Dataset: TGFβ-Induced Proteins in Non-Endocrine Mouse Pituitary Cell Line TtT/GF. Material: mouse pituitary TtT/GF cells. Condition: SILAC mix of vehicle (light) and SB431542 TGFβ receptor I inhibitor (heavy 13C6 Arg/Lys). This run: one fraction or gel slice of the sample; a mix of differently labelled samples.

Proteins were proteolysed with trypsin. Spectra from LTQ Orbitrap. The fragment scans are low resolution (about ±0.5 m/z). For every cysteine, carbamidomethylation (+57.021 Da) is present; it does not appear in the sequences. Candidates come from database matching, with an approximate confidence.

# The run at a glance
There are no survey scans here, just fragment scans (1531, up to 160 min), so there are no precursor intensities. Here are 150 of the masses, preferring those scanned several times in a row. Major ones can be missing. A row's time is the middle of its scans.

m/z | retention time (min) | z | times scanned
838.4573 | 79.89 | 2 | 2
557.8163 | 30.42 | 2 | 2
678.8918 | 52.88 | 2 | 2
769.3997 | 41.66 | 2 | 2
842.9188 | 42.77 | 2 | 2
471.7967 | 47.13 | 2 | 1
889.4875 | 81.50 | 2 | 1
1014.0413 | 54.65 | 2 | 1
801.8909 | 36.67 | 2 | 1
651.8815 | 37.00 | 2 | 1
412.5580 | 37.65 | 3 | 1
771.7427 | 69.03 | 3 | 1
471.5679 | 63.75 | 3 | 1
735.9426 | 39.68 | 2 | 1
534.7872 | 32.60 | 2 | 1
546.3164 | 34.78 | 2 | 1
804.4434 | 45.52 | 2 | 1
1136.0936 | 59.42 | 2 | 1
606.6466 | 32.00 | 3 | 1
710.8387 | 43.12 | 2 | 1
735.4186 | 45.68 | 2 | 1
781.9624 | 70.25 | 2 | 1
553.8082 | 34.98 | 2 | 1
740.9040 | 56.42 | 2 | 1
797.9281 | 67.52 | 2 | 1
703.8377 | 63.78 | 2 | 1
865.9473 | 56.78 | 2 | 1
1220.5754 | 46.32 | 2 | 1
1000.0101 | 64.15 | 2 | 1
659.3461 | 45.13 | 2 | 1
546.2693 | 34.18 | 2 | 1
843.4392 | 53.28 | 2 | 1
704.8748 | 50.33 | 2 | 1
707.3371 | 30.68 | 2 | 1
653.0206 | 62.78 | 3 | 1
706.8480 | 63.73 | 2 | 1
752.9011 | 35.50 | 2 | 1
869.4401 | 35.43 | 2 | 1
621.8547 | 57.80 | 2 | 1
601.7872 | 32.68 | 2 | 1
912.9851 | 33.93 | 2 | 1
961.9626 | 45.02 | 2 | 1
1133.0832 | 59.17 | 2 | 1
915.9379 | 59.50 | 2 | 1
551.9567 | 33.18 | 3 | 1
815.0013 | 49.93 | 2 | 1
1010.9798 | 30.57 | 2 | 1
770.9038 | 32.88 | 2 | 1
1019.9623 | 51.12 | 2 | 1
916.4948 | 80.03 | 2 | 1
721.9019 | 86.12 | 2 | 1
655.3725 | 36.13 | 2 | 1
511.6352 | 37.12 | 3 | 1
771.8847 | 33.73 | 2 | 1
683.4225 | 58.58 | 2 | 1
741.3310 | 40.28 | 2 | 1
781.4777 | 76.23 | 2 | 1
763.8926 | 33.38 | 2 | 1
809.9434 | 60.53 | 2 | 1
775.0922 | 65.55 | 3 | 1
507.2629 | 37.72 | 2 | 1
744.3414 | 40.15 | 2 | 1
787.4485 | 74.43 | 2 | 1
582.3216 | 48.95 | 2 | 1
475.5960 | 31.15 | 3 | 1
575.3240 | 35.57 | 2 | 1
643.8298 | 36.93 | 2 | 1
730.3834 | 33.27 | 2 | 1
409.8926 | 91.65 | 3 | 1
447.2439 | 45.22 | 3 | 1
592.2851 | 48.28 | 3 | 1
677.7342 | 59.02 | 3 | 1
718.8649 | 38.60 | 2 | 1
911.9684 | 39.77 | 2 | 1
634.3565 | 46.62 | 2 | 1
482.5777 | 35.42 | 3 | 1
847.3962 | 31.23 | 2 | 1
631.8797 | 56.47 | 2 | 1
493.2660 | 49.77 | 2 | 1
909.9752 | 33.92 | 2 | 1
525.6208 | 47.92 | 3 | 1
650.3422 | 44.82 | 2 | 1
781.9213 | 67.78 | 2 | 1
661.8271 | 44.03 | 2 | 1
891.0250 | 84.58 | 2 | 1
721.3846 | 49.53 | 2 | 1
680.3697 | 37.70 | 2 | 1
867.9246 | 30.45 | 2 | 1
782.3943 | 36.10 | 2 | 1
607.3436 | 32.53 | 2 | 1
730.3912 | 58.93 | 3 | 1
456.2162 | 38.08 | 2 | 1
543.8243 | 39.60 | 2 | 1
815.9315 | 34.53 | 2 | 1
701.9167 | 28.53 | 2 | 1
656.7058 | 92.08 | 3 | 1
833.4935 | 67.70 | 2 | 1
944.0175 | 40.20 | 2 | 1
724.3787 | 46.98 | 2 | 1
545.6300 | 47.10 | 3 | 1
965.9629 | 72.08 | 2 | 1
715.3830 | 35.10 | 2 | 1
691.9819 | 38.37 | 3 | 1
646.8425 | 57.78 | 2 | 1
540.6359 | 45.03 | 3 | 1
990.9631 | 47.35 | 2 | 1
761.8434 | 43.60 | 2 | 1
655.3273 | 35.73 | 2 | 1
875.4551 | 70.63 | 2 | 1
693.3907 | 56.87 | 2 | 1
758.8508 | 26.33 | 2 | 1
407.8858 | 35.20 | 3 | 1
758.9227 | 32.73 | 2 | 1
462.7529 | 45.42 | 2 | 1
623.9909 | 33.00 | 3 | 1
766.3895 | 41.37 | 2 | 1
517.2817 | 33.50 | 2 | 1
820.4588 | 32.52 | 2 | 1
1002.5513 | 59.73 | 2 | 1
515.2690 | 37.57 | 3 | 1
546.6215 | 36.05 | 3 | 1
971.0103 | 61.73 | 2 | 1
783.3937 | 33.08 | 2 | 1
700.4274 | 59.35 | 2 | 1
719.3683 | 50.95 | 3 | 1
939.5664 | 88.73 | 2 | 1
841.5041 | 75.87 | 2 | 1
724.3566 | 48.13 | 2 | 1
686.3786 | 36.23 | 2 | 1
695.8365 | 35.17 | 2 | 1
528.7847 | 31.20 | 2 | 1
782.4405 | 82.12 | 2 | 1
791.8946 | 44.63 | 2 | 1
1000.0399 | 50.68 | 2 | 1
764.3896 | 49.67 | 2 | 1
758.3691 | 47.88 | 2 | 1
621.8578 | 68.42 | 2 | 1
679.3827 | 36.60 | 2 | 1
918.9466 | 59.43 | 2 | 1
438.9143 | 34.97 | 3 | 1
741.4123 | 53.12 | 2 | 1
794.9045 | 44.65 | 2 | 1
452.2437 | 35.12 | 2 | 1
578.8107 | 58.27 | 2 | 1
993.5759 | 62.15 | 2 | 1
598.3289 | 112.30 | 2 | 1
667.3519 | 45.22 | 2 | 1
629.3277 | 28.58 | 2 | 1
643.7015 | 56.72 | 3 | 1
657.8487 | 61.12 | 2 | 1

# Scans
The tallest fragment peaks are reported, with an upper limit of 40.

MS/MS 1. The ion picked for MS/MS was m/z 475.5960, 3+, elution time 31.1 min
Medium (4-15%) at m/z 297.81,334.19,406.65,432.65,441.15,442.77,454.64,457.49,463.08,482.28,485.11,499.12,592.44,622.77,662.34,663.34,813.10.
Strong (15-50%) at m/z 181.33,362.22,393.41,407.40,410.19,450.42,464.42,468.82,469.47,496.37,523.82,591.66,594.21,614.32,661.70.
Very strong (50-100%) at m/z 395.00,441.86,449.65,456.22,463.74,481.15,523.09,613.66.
Top candidate: EIHK(+6)PGYLANDR(+6)
Probability correct: 99%
Next best: none
From: Radixin (Rdx, P26043)
Peak labels:
- 181.33: y(1)
- 297.81: y(5)^2+
- 362.22: b(3)-H2O
- 395.00: y(10)^3+
- 407.40: b(7)-H2O^2+ or y(7)^2+
- 410.19: y(3)
- 432.65: y(11)^3+
- 456.22: y(8)^2+
- 463.74: b(8)-H2O^2+
- 469.47: precursor-H2O^3+
- 481.15: y(4)
- 482.28: y(4) M+1
- 496.37: b(4)-H2O
- 523.09: y(9)^2+
- 591.66: y(10)^2+
- 594.21: y(5)
- 622.77: b(11)^2+

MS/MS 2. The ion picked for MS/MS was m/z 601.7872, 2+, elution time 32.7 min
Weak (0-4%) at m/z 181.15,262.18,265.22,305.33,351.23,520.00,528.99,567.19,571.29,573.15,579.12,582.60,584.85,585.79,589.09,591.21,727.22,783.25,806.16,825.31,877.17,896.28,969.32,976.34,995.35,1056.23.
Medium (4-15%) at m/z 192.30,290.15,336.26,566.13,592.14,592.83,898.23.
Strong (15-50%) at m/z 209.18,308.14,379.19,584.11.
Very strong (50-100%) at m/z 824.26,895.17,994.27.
Top candidate: AHVAPCFDASK
Probability correct: 99%
Next best: none
From: Filamin-A (Flna, Q8BTM8)
Peak labels:
- 209.18: b(2)
- 290.15: b(3)-H2O
- 305.33: y(3)
- 308.14: b(3)
- 379.19: b(4)
- 566.13: y(10)^2+
- 592.83: precursor-H2O^2+
- 783.25: b(7)
- 806.16: y(7)-H2O
- 824.26: y(7)
- 825.31: y(7) M+1
- 877.17: y(8)-H2O
- 895.17: y(8)
- 896.28: y(8) M+1
- 898.23: b(8)
- 969.32: b(9)
- 994.27: y(9)
- 995.35: y(9) M+1
- 1056.23: b(10)

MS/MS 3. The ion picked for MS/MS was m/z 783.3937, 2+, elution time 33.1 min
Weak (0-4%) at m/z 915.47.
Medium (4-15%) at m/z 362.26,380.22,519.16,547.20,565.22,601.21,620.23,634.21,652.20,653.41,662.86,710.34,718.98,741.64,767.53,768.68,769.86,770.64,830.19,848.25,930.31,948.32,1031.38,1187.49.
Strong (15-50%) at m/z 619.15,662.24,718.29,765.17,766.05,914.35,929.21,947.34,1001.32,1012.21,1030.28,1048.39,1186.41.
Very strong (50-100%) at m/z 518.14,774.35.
Top candidate: ELHGQSPVVTPCNK
Probability correct: 99%
Next best: none
From: Cleavage and polyadenylation specificity factor subunit 6 (Cpsf6, Q6NVF9)
Peak labels:
- 380.22: b(3)
- 518.14: y(4)
- 519.16: y(4) M+1
- 547.20: b(5)-H2O
- 601.21: y(5)-H2O
- 619.15: y(5)
- 620.23: y(5) M+1
- 634.21: b(6)-H2O
- 652.20: b(6)
- 662.24: y(12)^2+
- 718.29: y(6)
- 718.98: y(13)^2+
- 774.35: precursor-H2O^2+
- 848.25: b(8)
- 914.35: y(8)
- 915.47: y(8) M+1
- 947.34: b(9)
- 948.32: b(9) M+1
- 1001.32: y(9)
- 1048.39: b(10)
- 1186.41: y(11)
- 1187.49: y(11) M+1

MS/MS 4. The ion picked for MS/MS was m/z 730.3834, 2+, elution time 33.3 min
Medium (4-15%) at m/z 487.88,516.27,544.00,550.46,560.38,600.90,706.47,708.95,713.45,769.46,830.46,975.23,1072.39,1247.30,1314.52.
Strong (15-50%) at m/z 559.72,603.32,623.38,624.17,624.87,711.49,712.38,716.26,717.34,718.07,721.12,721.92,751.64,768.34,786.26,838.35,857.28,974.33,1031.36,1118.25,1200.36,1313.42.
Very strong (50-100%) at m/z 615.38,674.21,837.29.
Top candidate: LVESGHYASQQIK
Probability correct: 99%
Next best: none
From: Triple functional domain protein (Trio, Q0KL02)
Peak labels:
- 487.88: y(8)^2+
- 516.27: y(4) or y(9)^2+
- 559.72: y(10)^2+
- 603.32: y(5)
- 615.38: y(11)-H2O^2+
- 624.17: y(11)^2+
- 674.21: y(6)
- 721.12: precursor-H2O^2+
- 786.26: b(7)
- 837.29: y(7)
- 838.35: y(7) M+1
- 857.28: b(8)
- 974.33: y(8)
- 975.23: y(8) M+1
- 1031.36: y(9)
- 1072.39: b(10)
- 1118.25: y(10)
- 1200.36: b(11)
- 1313.42: b(12)
- 1314.52: b(12) M+1

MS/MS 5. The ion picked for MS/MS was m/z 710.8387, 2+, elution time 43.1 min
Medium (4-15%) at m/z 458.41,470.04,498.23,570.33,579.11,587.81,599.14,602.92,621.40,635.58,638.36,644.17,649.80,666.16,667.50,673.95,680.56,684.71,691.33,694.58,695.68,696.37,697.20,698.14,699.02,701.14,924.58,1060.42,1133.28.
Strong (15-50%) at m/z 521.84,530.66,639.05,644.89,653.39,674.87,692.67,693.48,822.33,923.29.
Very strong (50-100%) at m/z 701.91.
Top candidate: DMNHTNSYGIIR
Probability correct: 99%
Next best: none
From: Pre-mRNA-processing-splicing factor 8 (Prpf8, Q99PV0)
Peak labels:
- 458.41: y(4)
- 470.04: a(4)
- 498.23: b(4)
- 521.84: y(9)-H2O^2+
- 530.66: y(9)^2+
- 587.81: y(10)^2+
- 599.14: b(5)
- 621.40: y(5)
- 653.39: y(11)^2+
- 691.33: y(6)-NH3
- 701.91: precursor-H2O^2+
- 822.33: y(7)
- 923.29: y(8)
- 1060.42: y(9)
- 1133.28: b(10)

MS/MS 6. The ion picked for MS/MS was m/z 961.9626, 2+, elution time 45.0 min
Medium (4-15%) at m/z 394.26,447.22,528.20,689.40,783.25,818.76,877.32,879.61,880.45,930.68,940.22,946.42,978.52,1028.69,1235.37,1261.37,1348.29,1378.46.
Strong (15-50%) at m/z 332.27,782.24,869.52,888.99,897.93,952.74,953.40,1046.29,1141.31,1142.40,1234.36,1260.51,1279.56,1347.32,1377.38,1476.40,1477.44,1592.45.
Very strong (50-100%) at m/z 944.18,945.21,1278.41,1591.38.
Top candidate: GQTCVVHYTGMLEDGKK
Probability correct: 99%
Next best: none
From: Peptidyl-prolyl cis-trans isomerase FKBP1A (Fkbp1a, P26883)
Peak labels:
- 332.27: y(3)
- 447.22: y(4)
- 528.20: b(5)-H2O
- 689.40: y(12)^2+ or y(6)
- 782.24: b(7)
- 783.25: b(7) M+1
- 818.76: y(14)^2+
- 869.52: y(15)^2+
- 877.32: y(8)
- 888.99: b(16)^2+
- 952.74: precursor-H2O^2+
- 978.52: y(9)
- 1046.29: b(9)
- 1141.31: y(10)
- 1142.40: y(10) M+1
- 1234.36: b(11)
- 1235.37: b(11) M+1
- 1260.51: y(11)-H2O
- 1278.41: y(11)
- 1279.56: y(11) M+1
- 1347.32: b(12)
- 1348.29: b(12) M+1
- 1377.38: y(12)
- 1378.46: y(12) M+1
- 1476.40: y(13) or b(13)
- 1591.38: b(14)
- 1592.45: b(14) M+1

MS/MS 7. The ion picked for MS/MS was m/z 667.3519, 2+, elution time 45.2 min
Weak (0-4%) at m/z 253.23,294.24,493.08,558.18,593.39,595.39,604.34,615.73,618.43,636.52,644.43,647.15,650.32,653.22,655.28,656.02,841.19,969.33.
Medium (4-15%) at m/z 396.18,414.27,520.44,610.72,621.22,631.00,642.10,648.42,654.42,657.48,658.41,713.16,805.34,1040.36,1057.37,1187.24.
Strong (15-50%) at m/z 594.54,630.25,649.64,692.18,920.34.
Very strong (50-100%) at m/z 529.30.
Top candidate: LYHDIAQQAFK
Probability correct: 99%
Next best: none
From: Eukaryotic translation initiation factor 3 subunit A (Eif3a, P23116)
Peak labels:
- 396.18: b(3)-H2O
- 493.08: y(4)
- 529.30: y(9)^2+
- 610.72: y(10)^2+
- 621.22: y(5)
- 642.10: b(5)
- 658.41: precursor-H2O^2+
- 692.18: y(6)
- 713.16: b(6)
- 805.34: y(7)
- 841.19: b(7)
- 920.34: y(8)
- 969.33: b(8)
- 1057.37: y(9)

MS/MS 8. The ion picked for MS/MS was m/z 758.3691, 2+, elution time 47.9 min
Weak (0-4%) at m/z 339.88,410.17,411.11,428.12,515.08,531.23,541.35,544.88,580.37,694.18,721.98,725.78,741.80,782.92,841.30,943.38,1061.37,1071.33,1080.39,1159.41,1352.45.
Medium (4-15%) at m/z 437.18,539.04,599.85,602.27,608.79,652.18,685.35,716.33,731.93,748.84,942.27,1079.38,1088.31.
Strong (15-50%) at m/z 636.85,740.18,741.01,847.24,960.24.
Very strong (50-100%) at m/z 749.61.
Top candidate: QDLAQLMNSSGSHK
Probability correct: 99%
Next best: none
From: COP9 signalosome complex subunit 4 (Cops4, O88544)
Peak labels:
- 339.88: b(3)-NH3
- 515.08: y(5)
- 539.04: b(5)-NH3
- 544.88: y(10)^2+
- 580.37: y(11)^2+
- 602.27: y(6)
- 636.85: y(12)^2+
- 652.18: b(6)-NH3
- 694.18: y(13)^2+
- 716.33: y(7)
- 749.61: precursor-H2O^2+
- 847.24: y(8)
- 942.27: y(9)-H2O
- 960.24: y(9)
- 1159.41: y(11)
- 1352.45: b(13)-NH3

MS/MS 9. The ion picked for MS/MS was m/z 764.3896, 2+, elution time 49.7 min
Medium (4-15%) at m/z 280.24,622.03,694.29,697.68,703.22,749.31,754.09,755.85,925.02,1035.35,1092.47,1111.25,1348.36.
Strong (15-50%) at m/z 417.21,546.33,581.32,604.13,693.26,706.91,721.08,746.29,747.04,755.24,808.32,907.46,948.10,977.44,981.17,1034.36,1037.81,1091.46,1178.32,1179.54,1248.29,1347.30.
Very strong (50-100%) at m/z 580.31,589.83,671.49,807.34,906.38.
Top candidate: DAYSGGAVNLYHVR(+6)
Probability correct: 99%
Next best: none
From: Proteasome subunit beta type-5 (Psmb5, O55234)
Peak labels:
- 280.24: y(2)
- 417.21: y(3)
- 546.33: y(10)^2+
- 580.31: y(4)
- 581.32: y(4) M+1
- 589.83: y(11)^2+
- 604.13: b(7)-H2O
- 622.03: b(7)
- 671.49: y(12)^2+
- 693.26: y(5)
- 694.29: y(5) M+1
- 703.22: b(8)-H2O
- 706.91: y(13)^2+
- 721.08: b(8)
- 755.24: precursor-H2O^2+
- 807.34: y(6)
- 808.32: y(6) M+1
- 906.38: y(7)
- 907.46: y(7) M+1
- 948.10: b(10)
- 977.44: y(8)
- 1034.36: y(9)
- 1035.35: y(9) M+1
- 1091.46: y(10)
- 1092.47: y(10) M+1
- 1111.25: b(11)
- 1178.32: y(11)
- 1248.29: b(12)
- 1347.30: b(13)
- 1348.36: b(13) M+1

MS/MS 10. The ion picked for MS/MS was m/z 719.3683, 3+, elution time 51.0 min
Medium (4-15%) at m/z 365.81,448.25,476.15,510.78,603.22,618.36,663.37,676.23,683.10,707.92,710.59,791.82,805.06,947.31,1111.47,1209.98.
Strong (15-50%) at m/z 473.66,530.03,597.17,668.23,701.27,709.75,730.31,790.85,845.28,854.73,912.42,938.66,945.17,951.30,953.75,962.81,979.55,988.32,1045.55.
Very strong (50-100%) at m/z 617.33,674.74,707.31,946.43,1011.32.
Top candidate: K(+6)PTDGASSSNCVTDISHLVR(+6)
Probability correct: 99%
Next best: none
From: Nuclear autoantigenic sperm protein (Nasp, Q99MD9)
Peak labels:
- 365.81: y(6)^2+
- 448.25: b(4)
- 473.66: y(8)^2+
- 476.15: b(10)^2+
- 530.03: y(4)
- 603.22: y(10)^2+
- 617.33: y(5)
- 618.36: y(5) M+1
- 663.37: b(7)
- 674.74: y(19)^3+
- 730.31: y(6)
- 790.85: y(14)^2+
- 845.28: y(7)
- 854.73: y(16)^2+
- 912.42: y(17)^2+
- 938.66: b(18)^2+
- 946.43: y(8)
- 947.31: y(8) M+1
- 951.30: b(10)
- 962.81: y(18)^2+
- 979.55: b(19)-H2O^2+
- 988.32: b(19)^2+
- 1011.32: y(19)^2+
- 1045.55: y(9)
- 1111.47: b(11)

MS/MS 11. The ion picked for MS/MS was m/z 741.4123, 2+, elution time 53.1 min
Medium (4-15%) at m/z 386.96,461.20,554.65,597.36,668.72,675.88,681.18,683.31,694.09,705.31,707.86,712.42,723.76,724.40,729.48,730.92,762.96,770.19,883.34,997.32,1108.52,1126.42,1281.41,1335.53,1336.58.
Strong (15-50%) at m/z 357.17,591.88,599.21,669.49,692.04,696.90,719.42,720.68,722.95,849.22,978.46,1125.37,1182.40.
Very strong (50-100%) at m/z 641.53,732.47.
Top candidate: VTVGFEHLNQPIK
Probability correct: 99%
Next best: none
From: Transmembrane protein 181A (Tmem181a, A0A338P7C9)
Peak labels:
- 357.17: y(3) or b(4)
- 591.88: y(10)^2+
- 599.21: y(5)
- 641.53: y(11)^2+
- 692.04: y(12)^2+
- 712.42: y(6)
- 732.47: precursor-H2O^2+
- 770.19: b(7)
- 849.22: y(7)
- 883.34: b(8)
- 978.46: y(8)
- 997.32: b(9)
- 1108.52: y(9)-NH3 or b(10)-NH3
- 1125.37: y(9)
- 1126.42: y(9) M+1
- 1182.40: y(10)
- 1281.41: y(11)
- 1335.53: b(12)
- 1336.58: b(12) M+1

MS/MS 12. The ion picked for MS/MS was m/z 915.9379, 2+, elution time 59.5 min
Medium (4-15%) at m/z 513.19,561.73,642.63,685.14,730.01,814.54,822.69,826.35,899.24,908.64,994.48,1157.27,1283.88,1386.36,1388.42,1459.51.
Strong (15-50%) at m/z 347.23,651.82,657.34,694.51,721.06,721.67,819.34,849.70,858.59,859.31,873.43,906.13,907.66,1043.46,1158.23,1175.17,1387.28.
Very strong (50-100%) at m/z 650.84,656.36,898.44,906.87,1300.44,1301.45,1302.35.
Top candidate: DAWASPCHSYPLVATR
Probability correct: 99%
Next best: none
From: Beta-2-syntrophin (Sntb2, Q61235)
Peak labels:
- 347.23: y(3)
- 513.19: b(5)-H2O
- 650.84: y(11)^2+
- 656.36: y(6)
- 657.34: y(6) M+1
- 694.51: y(12)^2+
- 730.01: y(13)^2+
- 819.34: y(7)
- 822.69: y(14)^2+
- 858.59: y(15)^2+
- 906.87: precursor-H2O^2+
- 1043.46: y(9)
- 1157.27: b(10)-H2O
- 1175.17: b(10)
- 1300.44: y(11)

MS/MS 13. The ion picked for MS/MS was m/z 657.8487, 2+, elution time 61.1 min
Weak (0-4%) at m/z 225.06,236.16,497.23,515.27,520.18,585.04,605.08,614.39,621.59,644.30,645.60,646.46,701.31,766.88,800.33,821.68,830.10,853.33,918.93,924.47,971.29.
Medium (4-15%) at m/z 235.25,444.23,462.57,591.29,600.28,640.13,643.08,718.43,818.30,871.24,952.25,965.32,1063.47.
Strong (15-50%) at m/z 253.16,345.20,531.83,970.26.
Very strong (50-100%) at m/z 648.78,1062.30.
Top candidate: DHPFGFVAVPTK
Probability correct: 99%
Next best: none
From: SUMO-conjugating enzyme UBC9 (Ube2i, P63280)
Peak labels:
- 253.16: b(2)
- 345.20: y(3)
- 444.23: y(4)
- 515.27: y(5)
- 531.83: y(10)^2+
- 591.29: y(11)-H2O^2+
- 600.28: y(11)^2+
- 614.39: y(6)
- 648.78: precursor-H2O^2+
- 818.30: y(8)
- 853.33: b(8)-H2O
- 871.24: b(8)
- 952.25: b(9)-H2O
- 965.32: y(9)
- 970.26: b(9)
- 971.29: b(9) M+1
- 1062.30: y(10)
- 1063.47: y(10) M+1

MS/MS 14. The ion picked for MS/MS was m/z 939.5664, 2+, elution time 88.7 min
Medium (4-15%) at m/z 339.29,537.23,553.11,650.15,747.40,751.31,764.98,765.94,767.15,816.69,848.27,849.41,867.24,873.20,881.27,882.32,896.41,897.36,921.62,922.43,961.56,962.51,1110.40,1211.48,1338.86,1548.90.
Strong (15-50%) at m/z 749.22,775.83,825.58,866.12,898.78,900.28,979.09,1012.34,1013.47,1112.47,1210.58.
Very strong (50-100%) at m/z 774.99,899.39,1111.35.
Top candidate: DITPLQVVLPNTALHLK(+6)
Probability correct: 99%
Next best: none
From: Major vault protein (Mvp, Q9EQK5)
Peak labels:
- 650.15: b(6)-H2O
- 749.22: b(7)-H2O
- 767.15: b(7)
- 774.99: y(14)^2+
- 825.58: y(15)^2+
- 848.27: b(8)-H2O
- 849.41: b(8)-H2O M+1
- 866.12: b(8)
- 867.24: b(8) M+1
- 881.27: y(8)-H2O
- 882.32: y(8)-NH3 or y(16)^2+
- 899.39: y(8)
- 900.28: y(8) M+1
- 979.09: b(9)
- 1012.34: y(9)
- 1013.47: y(9) M+1
- 1111.35: y(10)
- 1112.47: y(10) M+1
- 1210.58: y(11)
- 1211.48: y(11) M+1
- 1338.86: y(12)
- 1548.90: y(14)

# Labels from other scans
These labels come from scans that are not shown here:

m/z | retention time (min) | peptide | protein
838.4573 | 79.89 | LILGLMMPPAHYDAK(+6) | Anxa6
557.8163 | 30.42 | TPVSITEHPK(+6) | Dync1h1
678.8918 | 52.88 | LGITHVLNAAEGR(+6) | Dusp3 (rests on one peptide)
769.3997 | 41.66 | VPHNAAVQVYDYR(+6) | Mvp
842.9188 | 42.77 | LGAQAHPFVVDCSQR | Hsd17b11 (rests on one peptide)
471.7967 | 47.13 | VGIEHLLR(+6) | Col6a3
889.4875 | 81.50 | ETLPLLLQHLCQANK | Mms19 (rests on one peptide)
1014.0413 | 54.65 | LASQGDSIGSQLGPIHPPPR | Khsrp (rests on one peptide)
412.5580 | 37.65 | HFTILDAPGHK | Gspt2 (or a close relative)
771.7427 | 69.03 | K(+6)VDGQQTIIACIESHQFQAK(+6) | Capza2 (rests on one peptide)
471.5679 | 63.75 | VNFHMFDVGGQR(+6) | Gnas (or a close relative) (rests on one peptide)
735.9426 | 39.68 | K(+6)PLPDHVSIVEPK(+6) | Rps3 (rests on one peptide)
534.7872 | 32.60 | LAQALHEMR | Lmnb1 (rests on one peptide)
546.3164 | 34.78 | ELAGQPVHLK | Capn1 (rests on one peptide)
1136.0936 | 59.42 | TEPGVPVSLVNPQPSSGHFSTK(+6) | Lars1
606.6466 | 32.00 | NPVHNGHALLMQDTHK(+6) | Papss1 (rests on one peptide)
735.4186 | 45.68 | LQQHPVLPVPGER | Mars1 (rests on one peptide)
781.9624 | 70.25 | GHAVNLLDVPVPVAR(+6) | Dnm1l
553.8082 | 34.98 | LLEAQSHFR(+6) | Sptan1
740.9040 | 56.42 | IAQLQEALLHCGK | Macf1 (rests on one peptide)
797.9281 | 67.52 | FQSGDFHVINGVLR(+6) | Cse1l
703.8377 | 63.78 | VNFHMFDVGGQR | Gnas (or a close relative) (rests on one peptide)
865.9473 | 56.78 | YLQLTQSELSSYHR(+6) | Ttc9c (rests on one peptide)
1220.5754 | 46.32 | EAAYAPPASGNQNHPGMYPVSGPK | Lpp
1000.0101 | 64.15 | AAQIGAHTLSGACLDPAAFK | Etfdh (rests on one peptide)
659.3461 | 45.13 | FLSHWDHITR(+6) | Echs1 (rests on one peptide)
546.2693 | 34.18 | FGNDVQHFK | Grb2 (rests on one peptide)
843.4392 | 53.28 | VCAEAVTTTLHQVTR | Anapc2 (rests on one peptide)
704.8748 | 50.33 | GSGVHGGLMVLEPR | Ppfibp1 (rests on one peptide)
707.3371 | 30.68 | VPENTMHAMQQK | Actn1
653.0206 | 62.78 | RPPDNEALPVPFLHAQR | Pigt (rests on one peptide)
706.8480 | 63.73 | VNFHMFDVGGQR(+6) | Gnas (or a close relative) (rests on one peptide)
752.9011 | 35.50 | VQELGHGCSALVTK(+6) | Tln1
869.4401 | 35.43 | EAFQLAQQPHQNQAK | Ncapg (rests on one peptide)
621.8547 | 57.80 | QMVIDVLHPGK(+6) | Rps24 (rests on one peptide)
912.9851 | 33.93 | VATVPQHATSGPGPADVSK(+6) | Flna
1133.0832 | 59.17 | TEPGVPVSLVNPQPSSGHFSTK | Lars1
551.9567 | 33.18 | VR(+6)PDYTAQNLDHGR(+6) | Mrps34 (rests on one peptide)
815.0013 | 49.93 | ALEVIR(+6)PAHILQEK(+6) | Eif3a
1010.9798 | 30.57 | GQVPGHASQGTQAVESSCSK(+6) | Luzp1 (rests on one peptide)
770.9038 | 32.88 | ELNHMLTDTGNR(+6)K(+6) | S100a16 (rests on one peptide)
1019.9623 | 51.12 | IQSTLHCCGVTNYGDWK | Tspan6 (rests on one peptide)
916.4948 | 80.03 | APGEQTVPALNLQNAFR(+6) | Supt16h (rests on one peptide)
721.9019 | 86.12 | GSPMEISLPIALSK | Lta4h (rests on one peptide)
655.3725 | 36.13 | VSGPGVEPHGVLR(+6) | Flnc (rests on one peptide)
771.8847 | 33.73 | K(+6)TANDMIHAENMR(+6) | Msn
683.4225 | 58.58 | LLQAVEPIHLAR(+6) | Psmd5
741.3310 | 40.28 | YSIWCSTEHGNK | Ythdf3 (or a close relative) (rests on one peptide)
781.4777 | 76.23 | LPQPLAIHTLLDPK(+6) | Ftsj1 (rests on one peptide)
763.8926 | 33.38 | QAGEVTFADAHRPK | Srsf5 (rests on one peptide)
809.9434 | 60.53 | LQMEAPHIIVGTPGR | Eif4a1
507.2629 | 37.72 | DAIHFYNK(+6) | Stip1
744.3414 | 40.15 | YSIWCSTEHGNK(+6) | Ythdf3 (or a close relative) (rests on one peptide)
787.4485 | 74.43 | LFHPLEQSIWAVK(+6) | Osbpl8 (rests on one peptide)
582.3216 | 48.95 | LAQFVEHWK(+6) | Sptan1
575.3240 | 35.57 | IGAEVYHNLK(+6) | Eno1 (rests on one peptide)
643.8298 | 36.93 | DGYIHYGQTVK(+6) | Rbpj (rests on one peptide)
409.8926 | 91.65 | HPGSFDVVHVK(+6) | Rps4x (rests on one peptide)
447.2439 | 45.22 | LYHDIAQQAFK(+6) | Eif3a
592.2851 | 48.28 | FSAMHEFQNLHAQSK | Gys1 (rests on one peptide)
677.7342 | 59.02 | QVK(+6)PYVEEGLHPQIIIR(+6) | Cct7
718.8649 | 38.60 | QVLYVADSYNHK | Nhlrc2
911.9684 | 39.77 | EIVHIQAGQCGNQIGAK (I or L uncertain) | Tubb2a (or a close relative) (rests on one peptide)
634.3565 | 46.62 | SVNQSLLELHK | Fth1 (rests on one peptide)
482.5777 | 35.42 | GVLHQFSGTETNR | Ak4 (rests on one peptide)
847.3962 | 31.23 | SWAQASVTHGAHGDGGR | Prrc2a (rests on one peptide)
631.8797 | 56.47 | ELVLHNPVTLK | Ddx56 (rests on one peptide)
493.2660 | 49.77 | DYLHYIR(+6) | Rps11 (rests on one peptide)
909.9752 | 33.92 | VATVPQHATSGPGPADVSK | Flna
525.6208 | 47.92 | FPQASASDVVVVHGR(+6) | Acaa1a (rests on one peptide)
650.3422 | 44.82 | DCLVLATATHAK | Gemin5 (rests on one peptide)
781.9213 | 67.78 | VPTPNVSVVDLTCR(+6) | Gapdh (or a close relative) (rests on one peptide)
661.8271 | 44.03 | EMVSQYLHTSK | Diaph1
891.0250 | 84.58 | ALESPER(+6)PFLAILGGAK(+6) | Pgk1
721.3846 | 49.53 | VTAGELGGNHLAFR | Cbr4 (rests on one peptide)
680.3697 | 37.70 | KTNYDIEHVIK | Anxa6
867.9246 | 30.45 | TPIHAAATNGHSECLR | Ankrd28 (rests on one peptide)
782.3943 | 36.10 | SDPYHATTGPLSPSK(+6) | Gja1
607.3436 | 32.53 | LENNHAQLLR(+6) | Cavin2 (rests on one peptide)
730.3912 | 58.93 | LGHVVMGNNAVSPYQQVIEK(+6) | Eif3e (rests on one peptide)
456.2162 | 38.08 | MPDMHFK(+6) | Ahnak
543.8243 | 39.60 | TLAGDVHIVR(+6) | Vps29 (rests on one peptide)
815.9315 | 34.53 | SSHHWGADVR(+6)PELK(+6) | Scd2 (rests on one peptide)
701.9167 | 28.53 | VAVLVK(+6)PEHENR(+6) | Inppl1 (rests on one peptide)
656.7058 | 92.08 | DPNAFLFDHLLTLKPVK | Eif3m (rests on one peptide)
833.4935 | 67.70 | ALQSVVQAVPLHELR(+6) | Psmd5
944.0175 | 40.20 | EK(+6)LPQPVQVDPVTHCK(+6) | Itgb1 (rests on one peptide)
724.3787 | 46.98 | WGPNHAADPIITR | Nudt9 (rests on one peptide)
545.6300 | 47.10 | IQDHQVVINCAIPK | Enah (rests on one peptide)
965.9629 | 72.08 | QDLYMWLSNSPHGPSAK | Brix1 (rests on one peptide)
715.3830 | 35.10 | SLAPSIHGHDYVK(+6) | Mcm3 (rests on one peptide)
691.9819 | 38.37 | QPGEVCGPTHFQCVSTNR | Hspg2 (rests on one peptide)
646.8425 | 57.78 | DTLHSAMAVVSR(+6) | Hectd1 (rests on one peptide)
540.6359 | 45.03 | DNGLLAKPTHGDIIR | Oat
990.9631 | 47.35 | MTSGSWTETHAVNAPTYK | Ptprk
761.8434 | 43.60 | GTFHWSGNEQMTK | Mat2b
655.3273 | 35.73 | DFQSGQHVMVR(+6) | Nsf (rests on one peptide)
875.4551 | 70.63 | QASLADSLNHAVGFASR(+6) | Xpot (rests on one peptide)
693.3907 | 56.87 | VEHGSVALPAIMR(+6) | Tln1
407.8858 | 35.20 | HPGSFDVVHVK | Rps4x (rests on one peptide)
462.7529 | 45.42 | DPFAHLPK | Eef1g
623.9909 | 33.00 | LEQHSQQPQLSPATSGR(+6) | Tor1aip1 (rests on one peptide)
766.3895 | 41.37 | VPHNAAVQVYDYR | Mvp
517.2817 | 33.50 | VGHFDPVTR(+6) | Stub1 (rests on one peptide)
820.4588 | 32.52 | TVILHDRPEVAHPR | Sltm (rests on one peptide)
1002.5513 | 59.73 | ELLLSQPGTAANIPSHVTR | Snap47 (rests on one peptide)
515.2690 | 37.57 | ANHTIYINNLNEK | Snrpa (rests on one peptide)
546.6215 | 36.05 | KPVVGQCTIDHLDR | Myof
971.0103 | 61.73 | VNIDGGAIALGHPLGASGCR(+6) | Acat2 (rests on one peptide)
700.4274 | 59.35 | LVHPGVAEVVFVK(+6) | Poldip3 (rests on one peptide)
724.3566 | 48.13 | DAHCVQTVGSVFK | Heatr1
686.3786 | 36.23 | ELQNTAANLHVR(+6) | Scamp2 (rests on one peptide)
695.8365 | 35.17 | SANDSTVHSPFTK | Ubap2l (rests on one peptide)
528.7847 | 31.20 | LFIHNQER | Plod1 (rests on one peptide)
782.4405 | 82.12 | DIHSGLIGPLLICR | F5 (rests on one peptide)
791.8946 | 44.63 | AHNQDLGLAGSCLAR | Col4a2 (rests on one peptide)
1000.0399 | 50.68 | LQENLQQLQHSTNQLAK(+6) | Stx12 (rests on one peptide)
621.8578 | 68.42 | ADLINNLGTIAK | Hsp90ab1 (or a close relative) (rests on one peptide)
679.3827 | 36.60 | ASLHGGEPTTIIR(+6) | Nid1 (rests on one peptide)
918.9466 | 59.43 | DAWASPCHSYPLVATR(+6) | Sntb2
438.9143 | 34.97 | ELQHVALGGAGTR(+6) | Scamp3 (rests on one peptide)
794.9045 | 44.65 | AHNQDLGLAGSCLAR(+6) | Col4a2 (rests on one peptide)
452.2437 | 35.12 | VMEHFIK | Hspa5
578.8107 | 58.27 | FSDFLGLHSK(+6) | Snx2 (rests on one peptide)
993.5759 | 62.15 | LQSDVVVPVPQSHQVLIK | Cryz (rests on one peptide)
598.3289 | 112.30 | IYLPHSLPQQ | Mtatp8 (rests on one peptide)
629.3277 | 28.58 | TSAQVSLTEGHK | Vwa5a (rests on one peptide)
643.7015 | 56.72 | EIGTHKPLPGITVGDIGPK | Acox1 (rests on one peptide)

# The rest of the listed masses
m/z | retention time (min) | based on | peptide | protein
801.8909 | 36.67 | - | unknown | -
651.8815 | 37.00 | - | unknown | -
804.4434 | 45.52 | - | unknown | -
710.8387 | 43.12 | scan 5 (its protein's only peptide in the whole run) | DMNHTNSYGIIR | Prpf8 (rests on one peptide)
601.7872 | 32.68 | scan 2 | AHVAPCFDASK | Flna
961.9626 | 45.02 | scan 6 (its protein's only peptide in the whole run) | GQTCVVHYTGMLEDGKK | Fkbp1a (rests on one peptide)
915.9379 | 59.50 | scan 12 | DAWASPCHSYPLVATR | Sntb2
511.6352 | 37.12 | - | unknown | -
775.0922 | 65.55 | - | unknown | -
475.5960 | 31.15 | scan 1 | EIHK(+6)PGYLANDR(+6) | Rdx
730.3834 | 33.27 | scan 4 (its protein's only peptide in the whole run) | LVESGHYASQQIK | Trio (rests on one peptide)
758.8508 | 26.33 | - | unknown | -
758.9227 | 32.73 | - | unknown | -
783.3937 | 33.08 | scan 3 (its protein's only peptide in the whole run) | ELHGQSPVVTPCNK | Cpsf6 (rests on one peptide)
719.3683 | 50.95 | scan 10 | K(+6)PTDGASSSNCVTDISHLVR(+6) | Nasp
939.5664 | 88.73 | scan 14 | DITPLQVVLPNTALHLK(+6) | Mvp
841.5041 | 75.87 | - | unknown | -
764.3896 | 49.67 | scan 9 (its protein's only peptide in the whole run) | DAYSGGAVNLYHVR(+6) | Psmb5 (rests on one peptide)
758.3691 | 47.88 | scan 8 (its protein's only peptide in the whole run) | QDLAQLMNSSGSHK | Cops4 (rests on one peptide)
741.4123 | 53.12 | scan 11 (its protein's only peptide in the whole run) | VTVGFEHLNQPIK | Tmem181a (rests on one peptide)
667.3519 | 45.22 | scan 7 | LYHDIAQQAFK | Eif3a
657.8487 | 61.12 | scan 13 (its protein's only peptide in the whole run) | DHPFGFVAVPTK | Ube2i (rests on one peptide)

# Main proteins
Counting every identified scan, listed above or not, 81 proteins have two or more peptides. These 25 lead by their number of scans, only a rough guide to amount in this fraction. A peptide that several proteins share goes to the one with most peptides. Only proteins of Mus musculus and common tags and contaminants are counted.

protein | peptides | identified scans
Elongation factor 1-alpha 1 (Eef1a1, P10126) | 2 | 154
Galectin-1 (Lgals1, P16045) | 3 | 112
Filamin-A (Flna, Q8BTM8) | 6 | 17
Plectin (Plec, Q9QXS1) | 5 | 14
Actin, cytoplasmic 2 (Actg1, P63260) (or a close relative) | 2 | 14
Endoplasmic reticulum chaperone BiP (Hspa5, P20029) | 2 | 11
Coatomer subunit alpha (Copa, Q8CIE6) | 4 | 10
AHNAK nucleoprotein (Ahnak, E9Q616) | 5 | 9
Alpha-actinin-1 (Actn1, Q7TPR4) | 3 | 9
Myoferlin (Myof, Q69ZN7) | 3 | 8
Clathrin heavy chain 1 (Cltc, Q68FD5) | 4 | 7
Fibronectin (Fn1, P11276) | 4 | 7
Eukaryotic translation initiation factor 3 subunit A (Eif3a, P23116) | 2 | 7
Major vault protein (Mvp, Q9EQK5) | 2 | 7
Trifunctional purine biosynthetic protein adenosine-3 (Gart, Q64737) | 2 | 7
Filamin-B (Flnb, Q80X90) | 3 | 6
Talin-1 (Tln1, P26039) | 3 | 6
Tubulin--tyrosine ligase-like protein 12 (Ttll12, Q3UDE2) | 2 | 6
Catalase (Cat, P24270) | 2 | 6
Annexin A6 (Anxa6, P14824) | 2 | 6
Spectrin beta chain, non-erythrocytic 1 (Sptbn1, Q62261) | 3 | 5
C-type mannose receptor 2 (Mrc2, Q64449) | 3 | 5
Dynamin-1-like protein (Dnm1l, Q8K1M6) | 3 | 5
Eukaryotic peptide chain release factor GTP-binding subunit ERF3B (Gspt2, Q149F3) (or a close relative) | 2 | 5
Eukaryotic initiation factor 4A-I (Eif4a1, P60843) | 2 | 5